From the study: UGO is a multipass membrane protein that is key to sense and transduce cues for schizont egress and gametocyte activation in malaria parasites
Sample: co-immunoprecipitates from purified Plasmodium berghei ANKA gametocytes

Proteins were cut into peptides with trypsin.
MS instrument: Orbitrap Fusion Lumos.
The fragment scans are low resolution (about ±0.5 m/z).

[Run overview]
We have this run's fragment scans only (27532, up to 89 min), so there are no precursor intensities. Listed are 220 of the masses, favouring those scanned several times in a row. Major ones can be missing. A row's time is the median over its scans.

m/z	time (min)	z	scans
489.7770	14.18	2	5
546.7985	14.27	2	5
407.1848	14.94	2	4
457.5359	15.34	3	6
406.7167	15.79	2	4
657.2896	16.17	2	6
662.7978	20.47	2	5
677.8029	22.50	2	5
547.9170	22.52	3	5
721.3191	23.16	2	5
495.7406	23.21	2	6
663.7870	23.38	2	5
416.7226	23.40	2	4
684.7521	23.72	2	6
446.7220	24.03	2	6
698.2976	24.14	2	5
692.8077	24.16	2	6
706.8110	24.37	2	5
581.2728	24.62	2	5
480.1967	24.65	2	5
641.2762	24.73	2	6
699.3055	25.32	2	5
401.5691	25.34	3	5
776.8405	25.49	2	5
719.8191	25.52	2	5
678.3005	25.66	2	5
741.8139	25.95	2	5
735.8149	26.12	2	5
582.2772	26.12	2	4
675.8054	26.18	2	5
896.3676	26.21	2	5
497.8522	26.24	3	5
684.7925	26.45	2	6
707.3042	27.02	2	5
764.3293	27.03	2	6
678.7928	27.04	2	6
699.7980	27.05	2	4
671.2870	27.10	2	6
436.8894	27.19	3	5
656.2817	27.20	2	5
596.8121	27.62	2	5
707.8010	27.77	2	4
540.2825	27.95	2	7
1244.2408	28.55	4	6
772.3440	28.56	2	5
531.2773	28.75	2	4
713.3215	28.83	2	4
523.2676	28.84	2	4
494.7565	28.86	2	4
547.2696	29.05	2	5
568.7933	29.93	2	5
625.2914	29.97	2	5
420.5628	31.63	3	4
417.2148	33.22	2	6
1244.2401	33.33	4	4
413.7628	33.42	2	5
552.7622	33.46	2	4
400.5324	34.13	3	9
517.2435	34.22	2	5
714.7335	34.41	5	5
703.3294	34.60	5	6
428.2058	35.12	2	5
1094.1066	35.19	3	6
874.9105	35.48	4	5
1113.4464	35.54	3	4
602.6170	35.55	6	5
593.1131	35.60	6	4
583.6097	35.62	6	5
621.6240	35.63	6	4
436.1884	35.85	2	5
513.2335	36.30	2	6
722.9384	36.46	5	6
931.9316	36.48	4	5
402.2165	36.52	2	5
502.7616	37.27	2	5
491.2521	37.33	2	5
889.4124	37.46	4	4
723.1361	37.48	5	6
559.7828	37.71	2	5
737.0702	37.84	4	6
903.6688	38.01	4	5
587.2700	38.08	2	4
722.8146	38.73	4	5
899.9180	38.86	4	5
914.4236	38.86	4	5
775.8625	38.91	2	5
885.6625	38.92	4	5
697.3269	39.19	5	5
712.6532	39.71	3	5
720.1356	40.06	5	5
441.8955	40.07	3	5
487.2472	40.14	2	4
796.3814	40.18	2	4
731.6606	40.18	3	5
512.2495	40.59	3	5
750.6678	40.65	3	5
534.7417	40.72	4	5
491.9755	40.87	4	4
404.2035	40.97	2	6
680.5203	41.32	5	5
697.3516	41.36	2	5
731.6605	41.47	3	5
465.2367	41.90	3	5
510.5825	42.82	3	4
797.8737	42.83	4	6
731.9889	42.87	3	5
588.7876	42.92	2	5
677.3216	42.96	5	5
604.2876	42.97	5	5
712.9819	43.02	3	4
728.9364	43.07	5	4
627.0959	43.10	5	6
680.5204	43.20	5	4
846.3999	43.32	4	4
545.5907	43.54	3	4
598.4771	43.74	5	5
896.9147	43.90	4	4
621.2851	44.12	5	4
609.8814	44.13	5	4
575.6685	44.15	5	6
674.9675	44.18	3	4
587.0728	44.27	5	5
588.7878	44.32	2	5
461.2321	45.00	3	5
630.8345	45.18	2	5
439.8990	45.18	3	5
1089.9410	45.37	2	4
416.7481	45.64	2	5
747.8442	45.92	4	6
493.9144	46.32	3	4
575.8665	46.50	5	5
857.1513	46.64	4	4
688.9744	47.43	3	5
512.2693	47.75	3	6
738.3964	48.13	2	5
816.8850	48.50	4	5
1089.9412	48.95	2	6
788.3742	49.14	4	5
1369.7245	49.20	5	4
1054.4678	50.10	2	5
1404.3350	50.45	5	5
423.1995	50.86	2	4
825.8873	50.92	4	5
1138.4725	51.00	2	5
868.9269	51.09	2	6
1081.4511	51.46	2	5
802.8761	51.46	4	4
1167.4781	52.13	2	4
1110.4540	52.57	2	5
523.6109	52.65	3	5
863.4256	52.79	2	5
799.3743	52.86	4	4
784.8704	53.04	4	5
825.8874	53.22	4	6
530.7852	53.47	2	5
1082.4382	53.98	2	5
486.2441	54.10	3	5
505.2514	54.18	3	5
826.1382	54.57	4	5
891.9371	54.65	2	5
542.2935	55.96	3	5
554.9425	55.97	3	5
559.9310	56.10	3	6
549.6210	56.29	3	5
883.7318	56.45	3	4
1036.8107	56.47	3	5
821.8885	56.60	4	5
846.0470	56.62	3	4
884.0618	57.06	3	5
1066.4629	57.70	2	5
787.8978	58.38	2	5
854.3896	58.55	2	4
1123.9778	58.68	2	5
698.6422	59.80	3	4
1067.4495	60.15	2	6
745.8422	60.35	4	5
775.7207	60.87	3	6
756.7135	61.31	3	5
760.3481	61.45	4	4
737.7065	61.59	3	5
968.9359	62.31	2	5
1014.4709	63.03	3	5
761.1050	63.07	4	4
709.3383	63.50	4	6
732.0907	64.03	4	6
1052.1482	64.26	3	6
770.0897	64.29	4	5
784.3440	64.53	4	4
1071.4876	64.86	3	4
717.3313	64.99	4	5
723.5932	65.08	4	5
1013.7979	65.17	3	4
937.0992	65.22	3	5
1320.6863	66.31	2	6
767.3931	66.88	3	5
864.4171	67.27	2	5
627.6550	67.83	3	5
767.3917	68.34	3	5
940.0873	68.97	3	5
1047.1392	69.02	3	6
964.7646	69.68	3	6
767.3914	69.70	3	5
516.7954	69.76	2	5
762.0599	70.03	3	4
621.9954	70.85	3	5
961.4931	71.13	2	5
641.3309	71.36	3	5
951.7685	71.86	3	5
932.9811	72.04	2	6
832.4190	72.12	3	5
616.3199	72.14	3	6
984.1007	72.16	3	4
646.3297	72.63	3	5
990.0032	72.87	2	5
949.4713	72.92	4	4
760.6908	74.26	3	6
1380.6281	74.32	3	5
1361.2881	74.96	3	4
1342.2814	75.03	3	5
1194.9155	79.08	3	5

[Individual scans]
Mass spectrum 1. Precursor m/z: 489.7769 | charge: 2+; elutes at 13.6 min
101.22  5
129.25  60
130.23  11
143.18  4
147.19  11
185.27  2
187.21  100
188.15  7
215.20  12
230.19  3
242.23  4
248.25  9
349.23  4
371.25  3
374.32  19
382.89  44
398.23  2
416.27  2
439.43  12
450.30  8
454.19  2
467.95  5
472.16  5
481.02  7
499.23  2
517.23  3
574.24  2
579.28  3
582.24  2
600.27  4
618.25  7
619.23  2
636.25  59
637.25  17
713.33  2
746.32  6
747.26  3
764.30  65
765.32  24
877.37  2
Ion assignments:
147.19: y1
248.25: y2
349.23: y3
450.30: y4
579.28: y5
636.25: y6
764.30: y7
382.89: y7++
439.43: y8++
215.20: b2
129.25: y1-H2O
230.19: y2-H2O
713.33: b7-H2O
187.21: a2
481.02: p-H2O++
637.25: y6 iso1
765.32: y7 iso1
Best candidate: TLKGETTTK
Chance of being right: 0.99

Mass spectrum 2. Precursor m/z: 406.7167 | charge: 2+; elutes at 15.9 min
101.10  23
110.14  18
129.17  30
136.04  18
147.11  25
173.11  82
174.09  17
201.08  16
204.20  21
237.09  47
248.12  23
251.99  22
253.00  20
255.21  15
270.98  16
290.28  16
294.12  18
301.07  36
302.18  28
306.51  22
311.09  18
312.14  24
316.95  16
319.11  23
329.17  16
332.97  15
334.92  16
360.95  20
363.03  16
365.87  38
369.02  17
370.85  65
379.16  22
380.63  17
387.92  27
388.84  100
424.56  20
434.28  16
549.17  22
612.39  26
Ion assignments:
147.11: y1
204.20: y2
301.07: y3
612.39: y6
201.08: b2
129.17: y1-H2O
173.11: a2
110.14: immonium H
Best candidate: SLSHSPGK
Chance of being right: 0.98

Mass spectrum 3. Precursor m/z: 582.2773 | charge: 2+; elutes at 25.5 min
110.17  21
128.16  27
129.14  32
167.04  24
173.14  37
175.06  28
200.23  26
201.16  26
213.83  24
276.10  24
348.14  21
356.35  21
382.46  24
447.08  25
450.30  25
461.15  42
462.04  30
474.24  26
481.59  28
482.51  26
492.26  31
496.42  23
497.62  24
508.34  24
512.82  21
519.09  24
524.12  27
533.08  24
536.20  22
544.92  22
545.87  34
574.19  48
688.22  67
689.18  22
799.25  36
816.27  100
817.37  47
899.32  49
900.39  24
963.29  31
Ion assignments:
175.06: y1
461.15: y3
574.19: y4
688.22: y5
816.27: y6
963.29: y7
348.14: b3
173.14: a2
799.25: y6-NH3 or b7-H2O
689.18: y5 iso1
Best candidate: VTM[Oxidation]QNLND[Carbamidomethyl]R
Chance of being right: 0.65
Other candidates: something unlisted (0.35)

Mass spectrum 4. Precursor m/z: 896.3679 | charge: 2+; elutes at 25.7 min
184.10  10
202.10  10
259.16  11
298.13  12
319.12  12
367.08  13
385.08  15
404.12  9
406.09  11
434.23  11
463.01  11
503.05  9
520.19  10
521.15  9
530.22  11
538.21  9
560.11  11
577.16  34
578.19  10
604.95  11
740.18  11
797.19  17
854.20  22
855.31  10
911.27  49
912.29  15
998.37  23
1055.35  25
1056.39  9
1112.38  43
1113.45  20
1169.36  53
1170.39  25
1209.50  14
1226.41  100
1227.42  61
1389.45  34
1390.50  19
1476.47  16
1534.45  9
Ion assignments:
319.12: y3
406.09: y4
463.01: y5
520.19: y6
577.16: y7
740.18: y8
797.19: y9
854.20: y10
911.27: y11
998.37: y12
1055.35: y13
1112.38: y14
1169.36: y15
1226.41: y16
1389.45: y17
1476.47: y18
202.10: b3
259.16: b4
503.05: y6-NH3
560.11: y7-NH3
184.10: b3-H2O
298.13: b5-H2O
385.08: b6-H2O
538.21: a7
578.19: y7 iso1
855.31: y10 iso1
912.29: y11 iso1
1056.39: y13 iso1
1113.45: y14 iso1
1170.39: y15 iso1
1227.42: y16 iso1
1390.50: y17 iso1
Best candidate: GGSGGSYGGGGSGGGYGGGSGSR
Chance of being right: 0.99

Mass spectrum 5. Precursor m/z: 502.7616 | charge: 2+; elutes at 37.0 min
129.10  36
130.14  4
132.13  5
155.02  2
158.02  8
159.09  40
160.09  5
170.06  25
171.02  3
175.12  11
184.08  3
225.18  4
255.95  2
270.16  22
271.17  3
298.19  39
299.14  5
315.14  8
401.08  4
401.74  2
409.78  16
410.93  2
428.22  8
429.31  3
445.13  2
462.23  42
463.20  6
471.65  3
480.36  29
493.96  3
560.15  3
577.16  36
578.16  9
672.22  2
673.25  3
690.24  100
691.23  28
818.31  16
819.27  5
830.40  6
Ion assignments:
175.12: y1
462.23: y4
577.16: y5
690.24: y6
818.31: y7
409.78: y7++
315.14: b2
428.22: b3
830.40: b7
158.02: y1-NH3
445.13: y4-NH3
560.15: y5-NH3
672.22: y6-H2O
298.19: b2-NH3
429.31: b3 iso1
463.20: y4 iso1
578.16: y5 iso1
691.23: y6 iso1
819.27: y7 iso1
Best candidate: WKIDGTER
Chance of being right: 0.99

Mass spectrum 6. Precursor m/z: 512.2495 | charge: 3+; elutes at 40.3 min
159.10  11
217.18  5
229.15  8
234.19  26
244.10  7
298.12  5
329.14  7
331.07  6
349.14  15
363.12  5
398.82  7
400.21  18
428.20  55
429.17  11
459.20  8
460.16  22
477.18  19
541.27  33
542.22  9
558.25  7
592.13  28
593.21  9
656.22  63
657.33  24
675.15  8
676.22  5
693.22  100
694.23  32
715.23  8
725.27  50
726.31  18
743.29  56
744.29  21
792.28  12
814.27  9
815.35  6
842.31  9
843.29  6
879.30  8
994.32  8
Ion assignments:
234.19: y2
349.14: y3
477.18: y4
592.13: y5
693.22: y6
792.28: y7
879.30: y8
994.32: y9
329.14: b3
428.20: b4
541.27: b5
656.22: b6
743.29: b7
842.31: b8
217.18: y2-NH3
331.07: y3-H2O
459.20: y4-H2O
460.16: y4-NH3
675.15: y6-H2O
725.27: b7-H2O
363.12: b7-H2O++
244.10: a2
400.21: a4
429.17: b4 iso1
542.22: b5 iso1
593.21: y5 iso1
657.33: b6 iso1
694.23: y6 iso1
726.31: b7-H2O iso1
744.29: b7 iso1
843.29: b8 iso1
Best candidate: RDGVLDSVTDQDSK
Chance of being right: 0.99

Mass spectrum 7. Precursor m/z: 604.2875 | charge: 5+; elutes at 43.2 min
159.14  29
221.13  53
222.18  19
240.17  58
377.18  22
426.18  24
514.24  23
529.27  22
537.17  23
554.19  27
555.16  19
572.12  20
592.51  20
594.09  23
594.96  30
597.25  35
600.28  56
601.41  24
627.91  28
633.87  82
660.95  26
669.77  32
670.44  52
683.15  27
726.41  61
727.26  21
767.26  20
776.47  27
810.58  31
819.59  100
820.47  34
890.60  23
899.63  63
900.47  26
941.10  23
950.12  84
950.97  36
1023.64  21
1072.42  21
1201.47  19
Ion assignments:
377.18: y3
514.24: y4
1072.42: y9
537.17: y9++
1201.47: y10
669.77: y11++
726.41: y12++
819.59: y14++
899.63: y15++
600.28: y15+++
950.12: y16++
633.87: y16+++
1023.64: y17++
572.12: b4
890.60: y15-H2O++
941.10: y16-H2O++
240.17: b2-H2O
426.18: b3-H2O
554.19: b4-H2O
159.14: immonium W
Best candidate: EKWQQGNTFTC[Carbamidomethyl]SVLHEGLHNHHTEK
Chance of being right: 0.99

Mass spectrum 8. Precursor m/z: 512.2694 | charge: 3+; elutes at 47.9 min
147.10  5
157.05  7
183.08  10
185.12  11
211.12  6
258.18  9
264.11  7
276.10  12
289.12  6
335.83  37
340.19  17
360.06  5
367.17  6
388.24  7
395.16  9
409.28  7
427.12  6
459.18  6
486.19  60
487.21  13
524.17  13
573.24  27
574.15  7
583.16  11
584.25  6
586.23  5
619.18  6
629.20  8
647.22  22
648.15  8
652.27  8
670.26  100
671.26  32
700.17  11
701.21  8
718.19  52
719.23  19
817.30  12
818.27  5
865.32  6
Ion assignments:
147.10: y1
276.10: y2
486.19: y4
573.24: y5
670.26: y6
335.83: y6++
817.30: y7
409.28: y7++
524.17: y10++
289.12: b2
388.24: b3
647.22: b6
718.19: b7
865.32: b8
652.27: y6-H2O
629.20: b6-H2O
700.17: b7-H2O
487.21: y4 iso1
648.15: b6 iso1
671.26: y6 iso1
719.23: b7 iso1
818.27: y7 iso1
Best candidate: C[Carbamidomethyl]KVTSAAFPSPIEK
Chance of being right: 0.99

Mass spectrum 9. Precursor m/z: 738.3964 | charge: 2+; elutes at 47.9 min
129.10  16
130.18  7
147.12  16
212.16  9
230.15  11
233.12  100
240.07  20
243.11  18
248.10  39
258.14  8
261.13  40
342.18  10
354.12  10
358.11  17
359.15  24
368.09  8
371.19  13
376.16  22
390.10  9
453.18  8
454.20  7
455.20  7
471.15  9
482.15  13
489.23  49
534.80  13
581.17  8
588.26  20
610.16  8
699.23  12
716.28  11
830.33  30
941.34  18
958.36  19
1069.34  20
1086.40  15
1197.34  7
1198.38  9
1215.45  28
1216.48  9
Ion assignments:
147.12: y1
248.10: y2
376.16: y3
489.23: y4
588.26: y5
716.28: y6
830.33: y7
958.36: y8
1086.40: y9
1215.45: y10
261.13: b2
390.10: b3
129.10: y1-H2O
358.11: y3-H2O
471.15: y4-H2O
699.23: y6-NH3
941.34: y8-NH3
534.80: y9-H2O++
243.11: b2-H2O
233.12: a2
359.15: y3-NH3 or y6++
1216.48: y10 iso1
Best candidate: FLEQQNQVLQTK
Chance of being right: 0.99

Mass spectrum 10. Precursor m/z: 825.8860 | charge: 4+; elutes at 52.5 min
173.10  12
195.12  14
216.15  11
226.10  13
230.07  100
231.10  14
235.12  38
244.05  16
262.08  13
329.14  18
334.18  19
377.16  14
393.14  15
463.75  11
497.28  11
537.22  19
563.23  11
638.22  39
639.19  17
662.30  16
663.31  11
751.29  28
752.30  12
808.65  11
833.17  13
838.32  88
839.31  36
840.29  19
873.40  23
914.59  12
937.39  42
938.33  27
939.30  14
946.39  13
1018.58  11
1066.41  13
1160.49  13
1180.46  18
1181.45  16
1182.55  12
Ion assignments:
377.16: y3
537.22: y4
638.22: y5
751.29: y6
838.32: y7
937.39: y8
1066.41: y9
1180.46: y10
230.07: b2
329.14: b3
563.23: b5
662.30: b6
463.75: b8++
1160.49: b10
808.65: b14++
873.40: b15++
946.39: b16++
639.19: y5 iso1
752.30: y6 iso1
839.31: y7 iso1
938.33: y8 iso1
1181.45: y10 iso1
Best candidate: TQVPHVYTM[Oxidation]SPTKEEM[Oxidation]TQNEVSITC[Carbamidomethyl]MVK
Chance of being right: 0.98

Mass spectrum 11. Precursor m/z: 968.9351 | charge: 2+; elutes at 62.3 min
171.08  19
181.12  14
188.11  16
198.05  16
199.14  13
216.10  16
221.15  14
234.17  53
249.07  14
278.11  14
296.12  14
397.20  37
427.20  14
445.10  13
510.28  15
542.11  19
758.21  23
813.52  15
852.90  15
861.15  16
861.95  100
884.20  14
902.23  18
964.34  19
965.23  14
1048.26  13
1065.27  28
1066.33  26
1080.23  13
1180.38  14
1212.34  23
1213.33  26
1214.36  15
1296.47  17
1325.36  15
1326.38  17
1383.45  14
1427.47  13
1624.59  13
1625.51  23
Ion assignments:
234.17: y2
397.20: y3
510.28: y4
964.34: y8
1624.59: y14
216.10: b2
1427.47: b13
198.05: b2-H2O
296.12: b3-NH3
188.11: a2
965.23: y8 iso1
Best candidate: NTPPTMDTDGSYFLYSK
Chance of being right: 0.90

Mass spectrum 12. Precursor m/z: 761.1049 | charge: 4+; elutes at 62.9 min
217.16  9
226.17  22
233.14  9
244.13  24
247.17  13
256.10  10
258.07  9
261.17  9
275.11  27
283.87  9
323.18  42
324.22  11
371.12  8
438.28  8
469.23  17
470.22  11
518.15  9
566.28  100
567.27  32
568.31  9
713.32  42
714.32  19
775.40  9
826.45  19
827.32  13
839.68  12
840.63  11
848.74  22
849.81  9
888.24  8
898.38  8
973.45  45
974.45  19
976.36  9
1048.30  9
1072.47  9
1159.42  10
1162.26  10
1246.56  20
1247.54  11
Ion assignments:
244.13: y2
469.23: y4
566.28: y5
283.87: y5++
713.32: y6
826.45: y7
973.45: y8
1072.47: y9
1159.42: y10
1246.56: y11
275.11: b2
1162.26: b10
848.74: b15++
898.38: b16++
258.07: b2-NH3
371.12: b4-H2O
775.40: b14-H2O++
839.68: b15-H2O++
976.36: b18-H2O++ or y26+++
567.27: y5 iso1
714.32: y6 iso1
827.32: y7 iso1
974.45: y8 iso1
1247.54: y11 iso1
Best candidate: NC[Carbamidomethyl]GGDC[Carbamidomethyl]KPC[Carbamidomethyl]IC[Carbamidomethyl]TGSEVSSVFIFPPKPK
Chance of being right: 0.99

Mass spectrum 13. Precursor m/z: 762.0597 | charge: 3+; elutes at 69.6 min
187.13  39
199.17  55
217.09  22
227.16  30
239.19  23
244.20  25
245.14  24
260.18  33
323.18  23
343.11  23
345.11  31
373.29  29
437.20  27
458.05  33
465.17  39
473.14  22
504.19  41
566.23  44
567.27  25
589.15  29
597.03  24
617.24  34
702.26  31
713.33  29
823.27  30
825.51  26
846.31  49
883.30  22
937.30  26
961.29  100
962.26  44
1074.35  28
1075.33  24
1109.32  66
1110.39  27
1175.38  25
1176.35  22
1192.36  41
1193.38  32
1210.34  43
Ion assignments:
260.18: y2
373.29: y3
187.13: y3++
504.19: y4
617.24: y5
846.31: y7
961.29: y8
1074.35: y9
1175.38: y10
227.16: b2
465.17: b4
823.27: b7
1109.32: b10
1210.34: b11
825.51: b15-H2O++
199.17: a2
437.20: a4
597.03: b11-H2O++ or b11-NH3++
962.26: y8 iso1
1075.33: y9 iso1
1110.39: b10 iso1
1176.35: y10 iso1
Best candidate: IITHPNFN[Deamidated]GNTLDNDIMLIK
Chance of being right: 0.60
Other candidates: IITHPNFNGN[Deamidated]TLDNDIMLIK (0.35)

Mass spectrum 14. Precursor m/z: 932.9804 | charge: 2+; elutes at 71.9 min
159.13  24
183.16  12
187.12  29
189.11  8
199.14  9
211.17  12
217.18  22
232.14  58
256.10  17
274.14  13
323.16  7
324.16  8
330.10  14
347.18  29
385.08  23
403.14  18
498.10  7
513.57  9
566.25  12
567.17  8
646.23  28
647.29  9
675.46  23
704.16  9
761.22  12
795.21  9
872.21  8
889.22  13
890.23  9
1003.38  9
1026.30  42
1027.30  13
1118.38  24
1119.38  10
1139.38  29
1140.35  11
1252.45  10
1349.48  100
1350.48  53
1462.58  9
Ion assignments:
232.14: y2
347.18: y3
646.23: y5
761.22: y6
889.22: y7
1026.30: y8
513.57: y8++
1139.38: y9
1252.45: y10
1349.48: y11
675.46: y11++
1462.58: y12
187.12: b2
274.14: b3
403.14: b4
330.10: y3-NH3
872.21: y7-NH3
256.10: b3-H2O
385.08: b4-H2O
498.10: b5-H2O
647.29: y5 iso1
890.23: y7 iso1
1027.30: y8 iso1
1140.35: y9 iso1
1350.48: y11 iso1
Best candidate: SVSELPILHQDWLN[Deamidated]GR
Chance of being right: 0.99

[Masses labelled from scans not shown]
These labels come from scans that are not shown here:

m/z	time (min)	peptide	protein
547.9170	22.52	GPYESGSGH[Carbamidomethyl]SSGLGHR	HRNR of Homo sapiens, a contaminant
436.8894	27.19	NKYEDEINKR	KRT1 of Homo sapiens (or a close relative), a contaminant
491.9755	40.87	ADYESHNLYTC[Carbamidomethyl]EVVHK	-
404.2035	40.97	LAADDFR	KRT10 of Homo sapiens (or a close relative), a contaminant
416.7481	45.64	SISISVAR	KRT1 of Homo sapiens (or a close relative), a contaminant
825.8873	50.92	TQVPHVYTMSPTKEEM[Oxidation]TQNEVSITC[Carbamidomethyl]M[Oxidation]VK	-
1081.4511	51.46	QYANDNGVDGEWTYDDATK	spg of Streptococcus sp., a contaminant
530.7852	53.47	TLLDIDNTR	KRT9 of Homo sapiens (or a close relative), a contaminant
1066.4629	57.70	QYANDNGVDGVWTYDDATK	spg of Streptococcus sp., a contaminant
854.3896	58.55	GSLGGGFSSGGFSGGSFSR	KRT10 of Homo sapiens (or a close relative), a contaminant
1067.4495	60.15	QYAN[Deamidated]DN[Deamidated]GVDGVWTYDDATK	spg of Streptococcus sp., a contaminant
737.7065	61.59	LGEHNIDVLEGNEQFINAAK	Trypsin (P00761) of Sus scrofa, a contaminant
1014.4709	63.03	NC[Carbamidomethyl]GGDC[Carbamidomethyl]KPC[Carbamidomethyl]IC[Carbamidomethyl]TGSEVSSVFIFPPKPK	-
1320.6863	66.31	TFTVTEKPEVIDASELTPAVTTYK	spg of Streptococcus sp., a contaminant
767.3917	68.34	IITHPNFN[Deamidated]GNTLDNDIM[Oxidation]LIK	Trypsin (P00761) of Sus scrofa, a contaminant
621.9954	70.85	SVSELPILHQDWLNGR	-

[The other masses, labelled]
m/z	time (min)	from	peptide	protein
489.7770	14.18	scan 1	TLKGETTTK	spg of Streptococcus sp., a contaminant
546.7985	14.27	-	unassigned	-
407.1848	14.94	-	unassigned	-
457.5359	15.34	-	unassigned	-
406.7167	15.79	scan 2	SLSHSPGK	-
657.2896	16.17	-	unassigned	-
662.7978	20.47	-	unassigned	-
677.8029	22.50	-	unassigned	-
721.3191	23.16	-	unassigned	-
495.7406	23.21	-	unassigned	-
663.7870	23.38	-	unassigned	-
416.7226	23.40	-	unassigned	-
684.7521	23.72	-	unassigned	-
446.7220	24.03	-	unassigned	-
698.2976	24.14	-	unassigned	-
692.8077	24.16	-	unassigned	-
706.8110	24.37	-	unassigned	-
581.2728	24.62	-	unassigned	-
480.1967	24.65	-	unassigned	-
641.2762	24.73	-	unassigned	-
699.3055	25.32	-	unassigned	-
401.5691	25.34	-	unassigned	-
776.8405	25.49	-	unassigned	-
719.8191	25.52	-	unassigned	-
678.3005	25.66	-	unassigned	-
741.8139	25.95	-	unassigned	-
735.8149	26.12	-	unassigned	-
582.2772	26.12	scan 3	VTM[Oxidation]QNLND[Carbamidomethyl]R (uncertain)	KRT10 of Homo sapiens (or a close relative), a contaminant, if the peptide is right
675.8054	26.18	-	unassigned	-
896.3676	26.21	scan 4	GGSGGSYGGGGSGGGYGGGSGSR	KRT9 of Homo sapiens (or a close relative), a contaminant
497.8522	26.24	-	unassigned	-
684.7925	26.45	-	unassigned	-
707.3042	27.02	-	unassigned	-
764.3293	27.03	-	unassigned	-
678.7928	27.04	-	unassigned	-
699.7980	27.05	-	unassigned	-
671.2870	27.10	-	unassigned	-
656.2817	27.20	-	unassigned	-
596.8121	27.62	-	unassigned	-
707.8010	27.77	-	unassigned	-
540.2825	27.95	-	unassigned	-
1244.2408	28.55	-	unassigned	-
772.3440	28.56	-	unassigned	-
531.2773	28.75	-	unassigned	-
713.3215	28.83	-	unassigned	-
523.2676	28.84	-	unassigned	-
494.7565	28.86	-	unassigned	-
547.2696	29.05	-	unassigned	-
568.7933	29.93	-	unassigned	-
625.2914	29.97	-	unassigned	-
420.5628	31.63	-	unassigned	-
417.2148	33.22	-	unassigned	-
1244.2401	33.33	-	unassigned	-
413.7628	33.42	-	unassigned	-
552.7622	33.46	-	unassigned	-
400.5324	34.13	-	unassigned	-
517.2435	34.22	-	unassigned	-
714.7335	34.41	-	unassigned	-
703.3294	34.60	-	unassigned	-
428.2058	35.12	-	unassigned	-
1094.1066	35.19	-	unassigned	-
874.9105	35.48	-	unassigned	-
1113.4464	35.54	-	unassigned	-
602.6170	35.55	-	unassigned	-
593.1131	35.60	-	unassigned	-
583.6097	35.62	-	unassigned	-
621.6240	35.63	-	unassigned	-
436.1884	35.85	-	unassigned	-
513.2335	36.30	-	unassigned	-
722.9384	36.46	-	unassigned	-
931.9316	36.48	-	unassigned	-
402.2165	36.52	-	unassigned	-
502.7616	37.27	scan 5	WKIDGTER	-
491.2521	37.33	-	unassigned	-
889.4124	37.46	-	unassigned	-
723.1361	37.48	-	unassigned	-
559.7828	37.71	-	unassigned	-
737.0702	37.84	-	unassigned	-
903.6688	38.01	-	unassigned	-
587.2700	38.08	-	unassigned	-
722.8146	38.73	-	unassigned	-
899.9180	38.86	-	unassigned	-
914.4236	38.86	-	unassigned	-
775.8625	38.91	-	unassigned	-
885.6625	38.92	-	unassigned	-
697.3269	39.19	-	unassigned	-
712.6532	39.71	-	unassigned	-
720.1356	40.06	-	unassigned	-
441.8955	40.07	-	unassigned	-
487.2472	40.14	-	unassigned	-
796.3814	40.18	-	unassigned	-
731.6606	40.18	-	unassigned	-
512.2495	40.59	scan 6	RDGVLDSVTDQDSK	-
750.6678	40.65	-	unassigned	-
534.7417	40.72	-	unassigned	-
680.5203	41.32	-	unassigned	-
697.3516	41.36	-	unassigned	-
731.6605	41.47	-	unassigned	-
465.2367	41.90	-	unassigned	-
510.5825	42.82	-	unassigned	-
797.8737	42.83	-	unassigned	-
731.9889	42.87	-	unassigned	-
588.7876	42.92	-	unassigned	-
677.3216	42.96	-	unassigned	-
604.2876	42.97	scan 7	EKWQQGNTFTC[Carbamidomethyl]SVLHEGLHNHHTEK	-
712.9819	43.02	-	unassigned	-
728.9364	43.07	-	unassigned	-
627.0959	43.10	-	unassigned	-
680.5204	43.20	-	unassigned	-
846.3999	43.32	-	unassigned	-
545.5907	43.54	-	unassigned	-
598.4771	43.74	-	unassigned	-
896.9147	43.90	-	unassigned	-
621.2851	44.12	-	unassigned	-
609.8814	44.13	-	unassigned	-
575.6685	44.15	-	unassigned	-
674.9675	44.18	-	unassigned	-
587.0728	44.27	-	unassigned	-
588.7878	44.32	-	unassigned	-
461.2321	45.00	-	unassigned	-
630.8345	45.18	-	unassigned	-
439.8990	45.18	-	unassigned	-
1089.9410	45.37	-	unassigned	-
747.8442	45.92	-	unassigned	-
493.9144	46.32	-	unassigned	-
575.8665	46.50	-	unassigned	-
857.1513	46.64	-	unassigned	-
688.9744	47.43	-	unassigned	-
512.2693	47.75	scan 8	C[Carbamidomethyl]KVTSAAFPSPIEK	-
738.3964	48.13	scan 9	FLEQQNQVLQTK	KRT1 of Homo sapiens (or a close relative), a contaminant
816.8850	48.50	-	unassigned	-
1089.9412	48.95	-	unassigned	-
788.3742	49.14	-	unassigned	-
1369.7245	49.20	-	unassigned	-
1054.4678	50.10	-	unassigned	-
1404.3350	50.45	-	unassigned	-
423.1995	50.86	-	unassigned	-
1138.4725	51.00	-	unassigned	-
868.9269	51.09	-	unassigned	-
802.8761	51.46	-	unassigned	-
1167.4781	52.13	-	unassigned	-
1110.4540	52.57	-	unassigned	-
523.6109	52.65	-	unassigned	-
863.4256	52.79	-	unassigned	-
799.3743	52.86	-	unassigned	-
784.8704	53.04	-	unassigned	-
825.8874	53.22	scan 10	TQVPHVYTM[Oxidation]SPTKEEM[Oxidation]TQNEVSITC[Carbamidomethyl]MVK	-
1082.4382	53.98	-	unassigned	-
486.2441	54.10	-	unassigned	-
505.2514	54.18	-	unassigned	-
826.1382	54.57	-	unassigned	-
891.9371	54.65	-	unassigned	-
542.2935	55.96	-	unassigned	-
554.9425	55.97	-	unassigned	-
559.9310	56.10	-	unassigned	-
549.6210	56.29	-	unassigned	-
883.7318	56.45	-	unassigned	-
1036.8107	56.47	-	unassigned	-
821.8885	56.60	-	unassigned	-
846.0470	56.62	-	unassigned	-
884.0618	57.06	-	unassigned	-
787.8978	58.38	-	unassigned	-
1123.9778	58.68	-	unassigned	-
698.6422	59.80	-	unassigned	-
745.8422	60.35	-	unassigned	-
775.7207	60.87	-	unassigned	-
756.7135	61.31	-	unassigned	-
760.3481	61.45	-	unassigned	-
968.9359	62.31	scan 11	NTPPTMDTDGSYFLYSK	-
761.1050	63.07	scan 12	NC[Carbamidomethyl]GGDC[Carbamidomethyl]KPC[Carbamidomethyl]IC[Carbamidomethyl]TGSEVSSVFIFPPKPK	-
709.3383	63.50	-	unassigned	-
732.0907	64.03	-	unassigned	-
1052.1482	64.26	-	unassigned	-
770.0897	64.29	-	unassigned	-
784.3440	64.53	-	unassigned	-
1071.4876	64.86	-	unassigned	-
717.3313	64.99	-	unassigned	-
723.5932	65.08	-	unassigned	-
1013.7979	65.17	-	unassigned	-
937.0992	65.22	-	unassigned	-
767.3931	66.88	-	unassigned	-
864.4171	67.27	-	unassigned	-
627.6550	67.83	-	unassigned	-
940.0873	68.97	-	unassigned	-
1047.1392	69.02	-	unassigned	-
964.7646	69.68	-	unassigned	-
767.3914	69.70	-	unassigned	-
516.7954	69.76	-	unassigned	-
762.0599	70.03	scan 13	IITHPNFN[Deamidated]GNTLDNDIMLIK (site uncertain)	Trypsin (P00761) of Sus scrofa, a contaminant
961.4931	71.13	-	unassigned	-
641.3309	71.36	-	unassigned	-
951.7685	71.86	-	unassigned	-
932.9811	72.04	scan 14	SVSELPILHQDWLN[Deamidated]GR	-
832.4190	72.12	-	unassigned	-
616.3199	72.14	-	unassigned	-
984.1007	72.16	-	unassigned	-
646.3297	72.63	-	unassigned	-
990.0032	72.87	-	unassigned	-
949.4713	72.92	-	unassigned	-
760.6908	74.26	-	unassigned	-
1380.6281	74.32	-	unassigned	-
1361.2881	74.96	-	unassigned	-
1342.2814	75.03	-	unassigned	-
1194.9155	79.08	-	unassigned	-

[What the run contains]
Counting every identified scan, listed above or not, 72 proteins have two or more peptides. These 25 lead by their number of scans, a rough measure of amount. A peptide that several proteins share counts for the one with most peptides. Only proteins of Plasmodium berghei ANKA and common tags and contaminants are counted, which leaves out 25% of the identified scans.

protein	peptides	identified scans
Immunoglobulin G-binding protein G (spg, P06654, Streptococcus sp.), a common contaminant	24	258
Keratin, type II cytoskeletal 1 (KRT1, P04264, Homo sapiens), a common contaminant	54	177
Keratin, type I cytoskeletal 9 (KRT9, P35527, Homo sapiens), a common contaminant	45	145
Trypsin (P00761, Sus scrofa), a common contaminant	10	91
Keratin, type I cytoskeletal 10 (KRT10, P13645, Homo sapiens), a common contaminant	33	78
Keratin, type II cytoskeletal 2 epidermal (KRT2, P35908, Homo sapiens), a common contaminant	33	48
Albumin (ALB, P02769, Bos taurus), a common contaminant	25	43
Keratin, type I cytoskeletal 14 (KRT14, P02533, Homo sapiens), a common contaminant	23	37
Keratin, type II cytoskeletal 6A (KRT6A, P02538, Homo sapiens), a common contaminant	24	36
guanylate cyclase (PBANKA_0910300, A0A509ALT1)	30	32
Hornerin (HRNR, Q86YZ3, Homo sapiens), a common contaminant	15	30
Tryptophan-rich protein (PBANKA_0623300, A0A509AJW4)	18	27
Plasmodium RESA N-terminal domain-containing protein (PBANKA_1229000, A0A509AMG6)	16	25
Keratin, type I cytoskeletal 16 (KRT16, P08779, Homo sapiens), a common contaminant	14	25
Keratin, type I cytoskeletal 17 (KRT17, Q04695, Homo sapiens), a common contaminant	13	20
Keratin, type II cytoskeletal 5 (KRT5, P13647, Homo sapiens), a common contaminant	14	18
Heat shock 70 kDa protein (PBANKA_0711900, A0A509AK78)	15	15
Elongation factor 1-alpha (PBANKA_1133300, A0A077XDU3)	10	15
Merozoite surface protein 1 (PBANKA_0831000, A0A509ALB2)	12	13
Alpha-2-HS-glycoprotein (AHSG, P12763, Bos taurus), a common contaminant	8	13
DnaJ protein, putative (PBANKA_1224200, A0A509ANU3)	11	12
Heat shock protein 90, putative (PBANKA_0805700, A0A509ANB9)	9	11
Endoplasmic reticulum chaperone BIP (BIP, A0A509AJG0)	8	10
Fam-b protein (PBANKA_0500600, A0A509AIH7)	8	9
V-type proton ATPase subunit a (PBANKA_1223800, A0A509ANL4)	8	8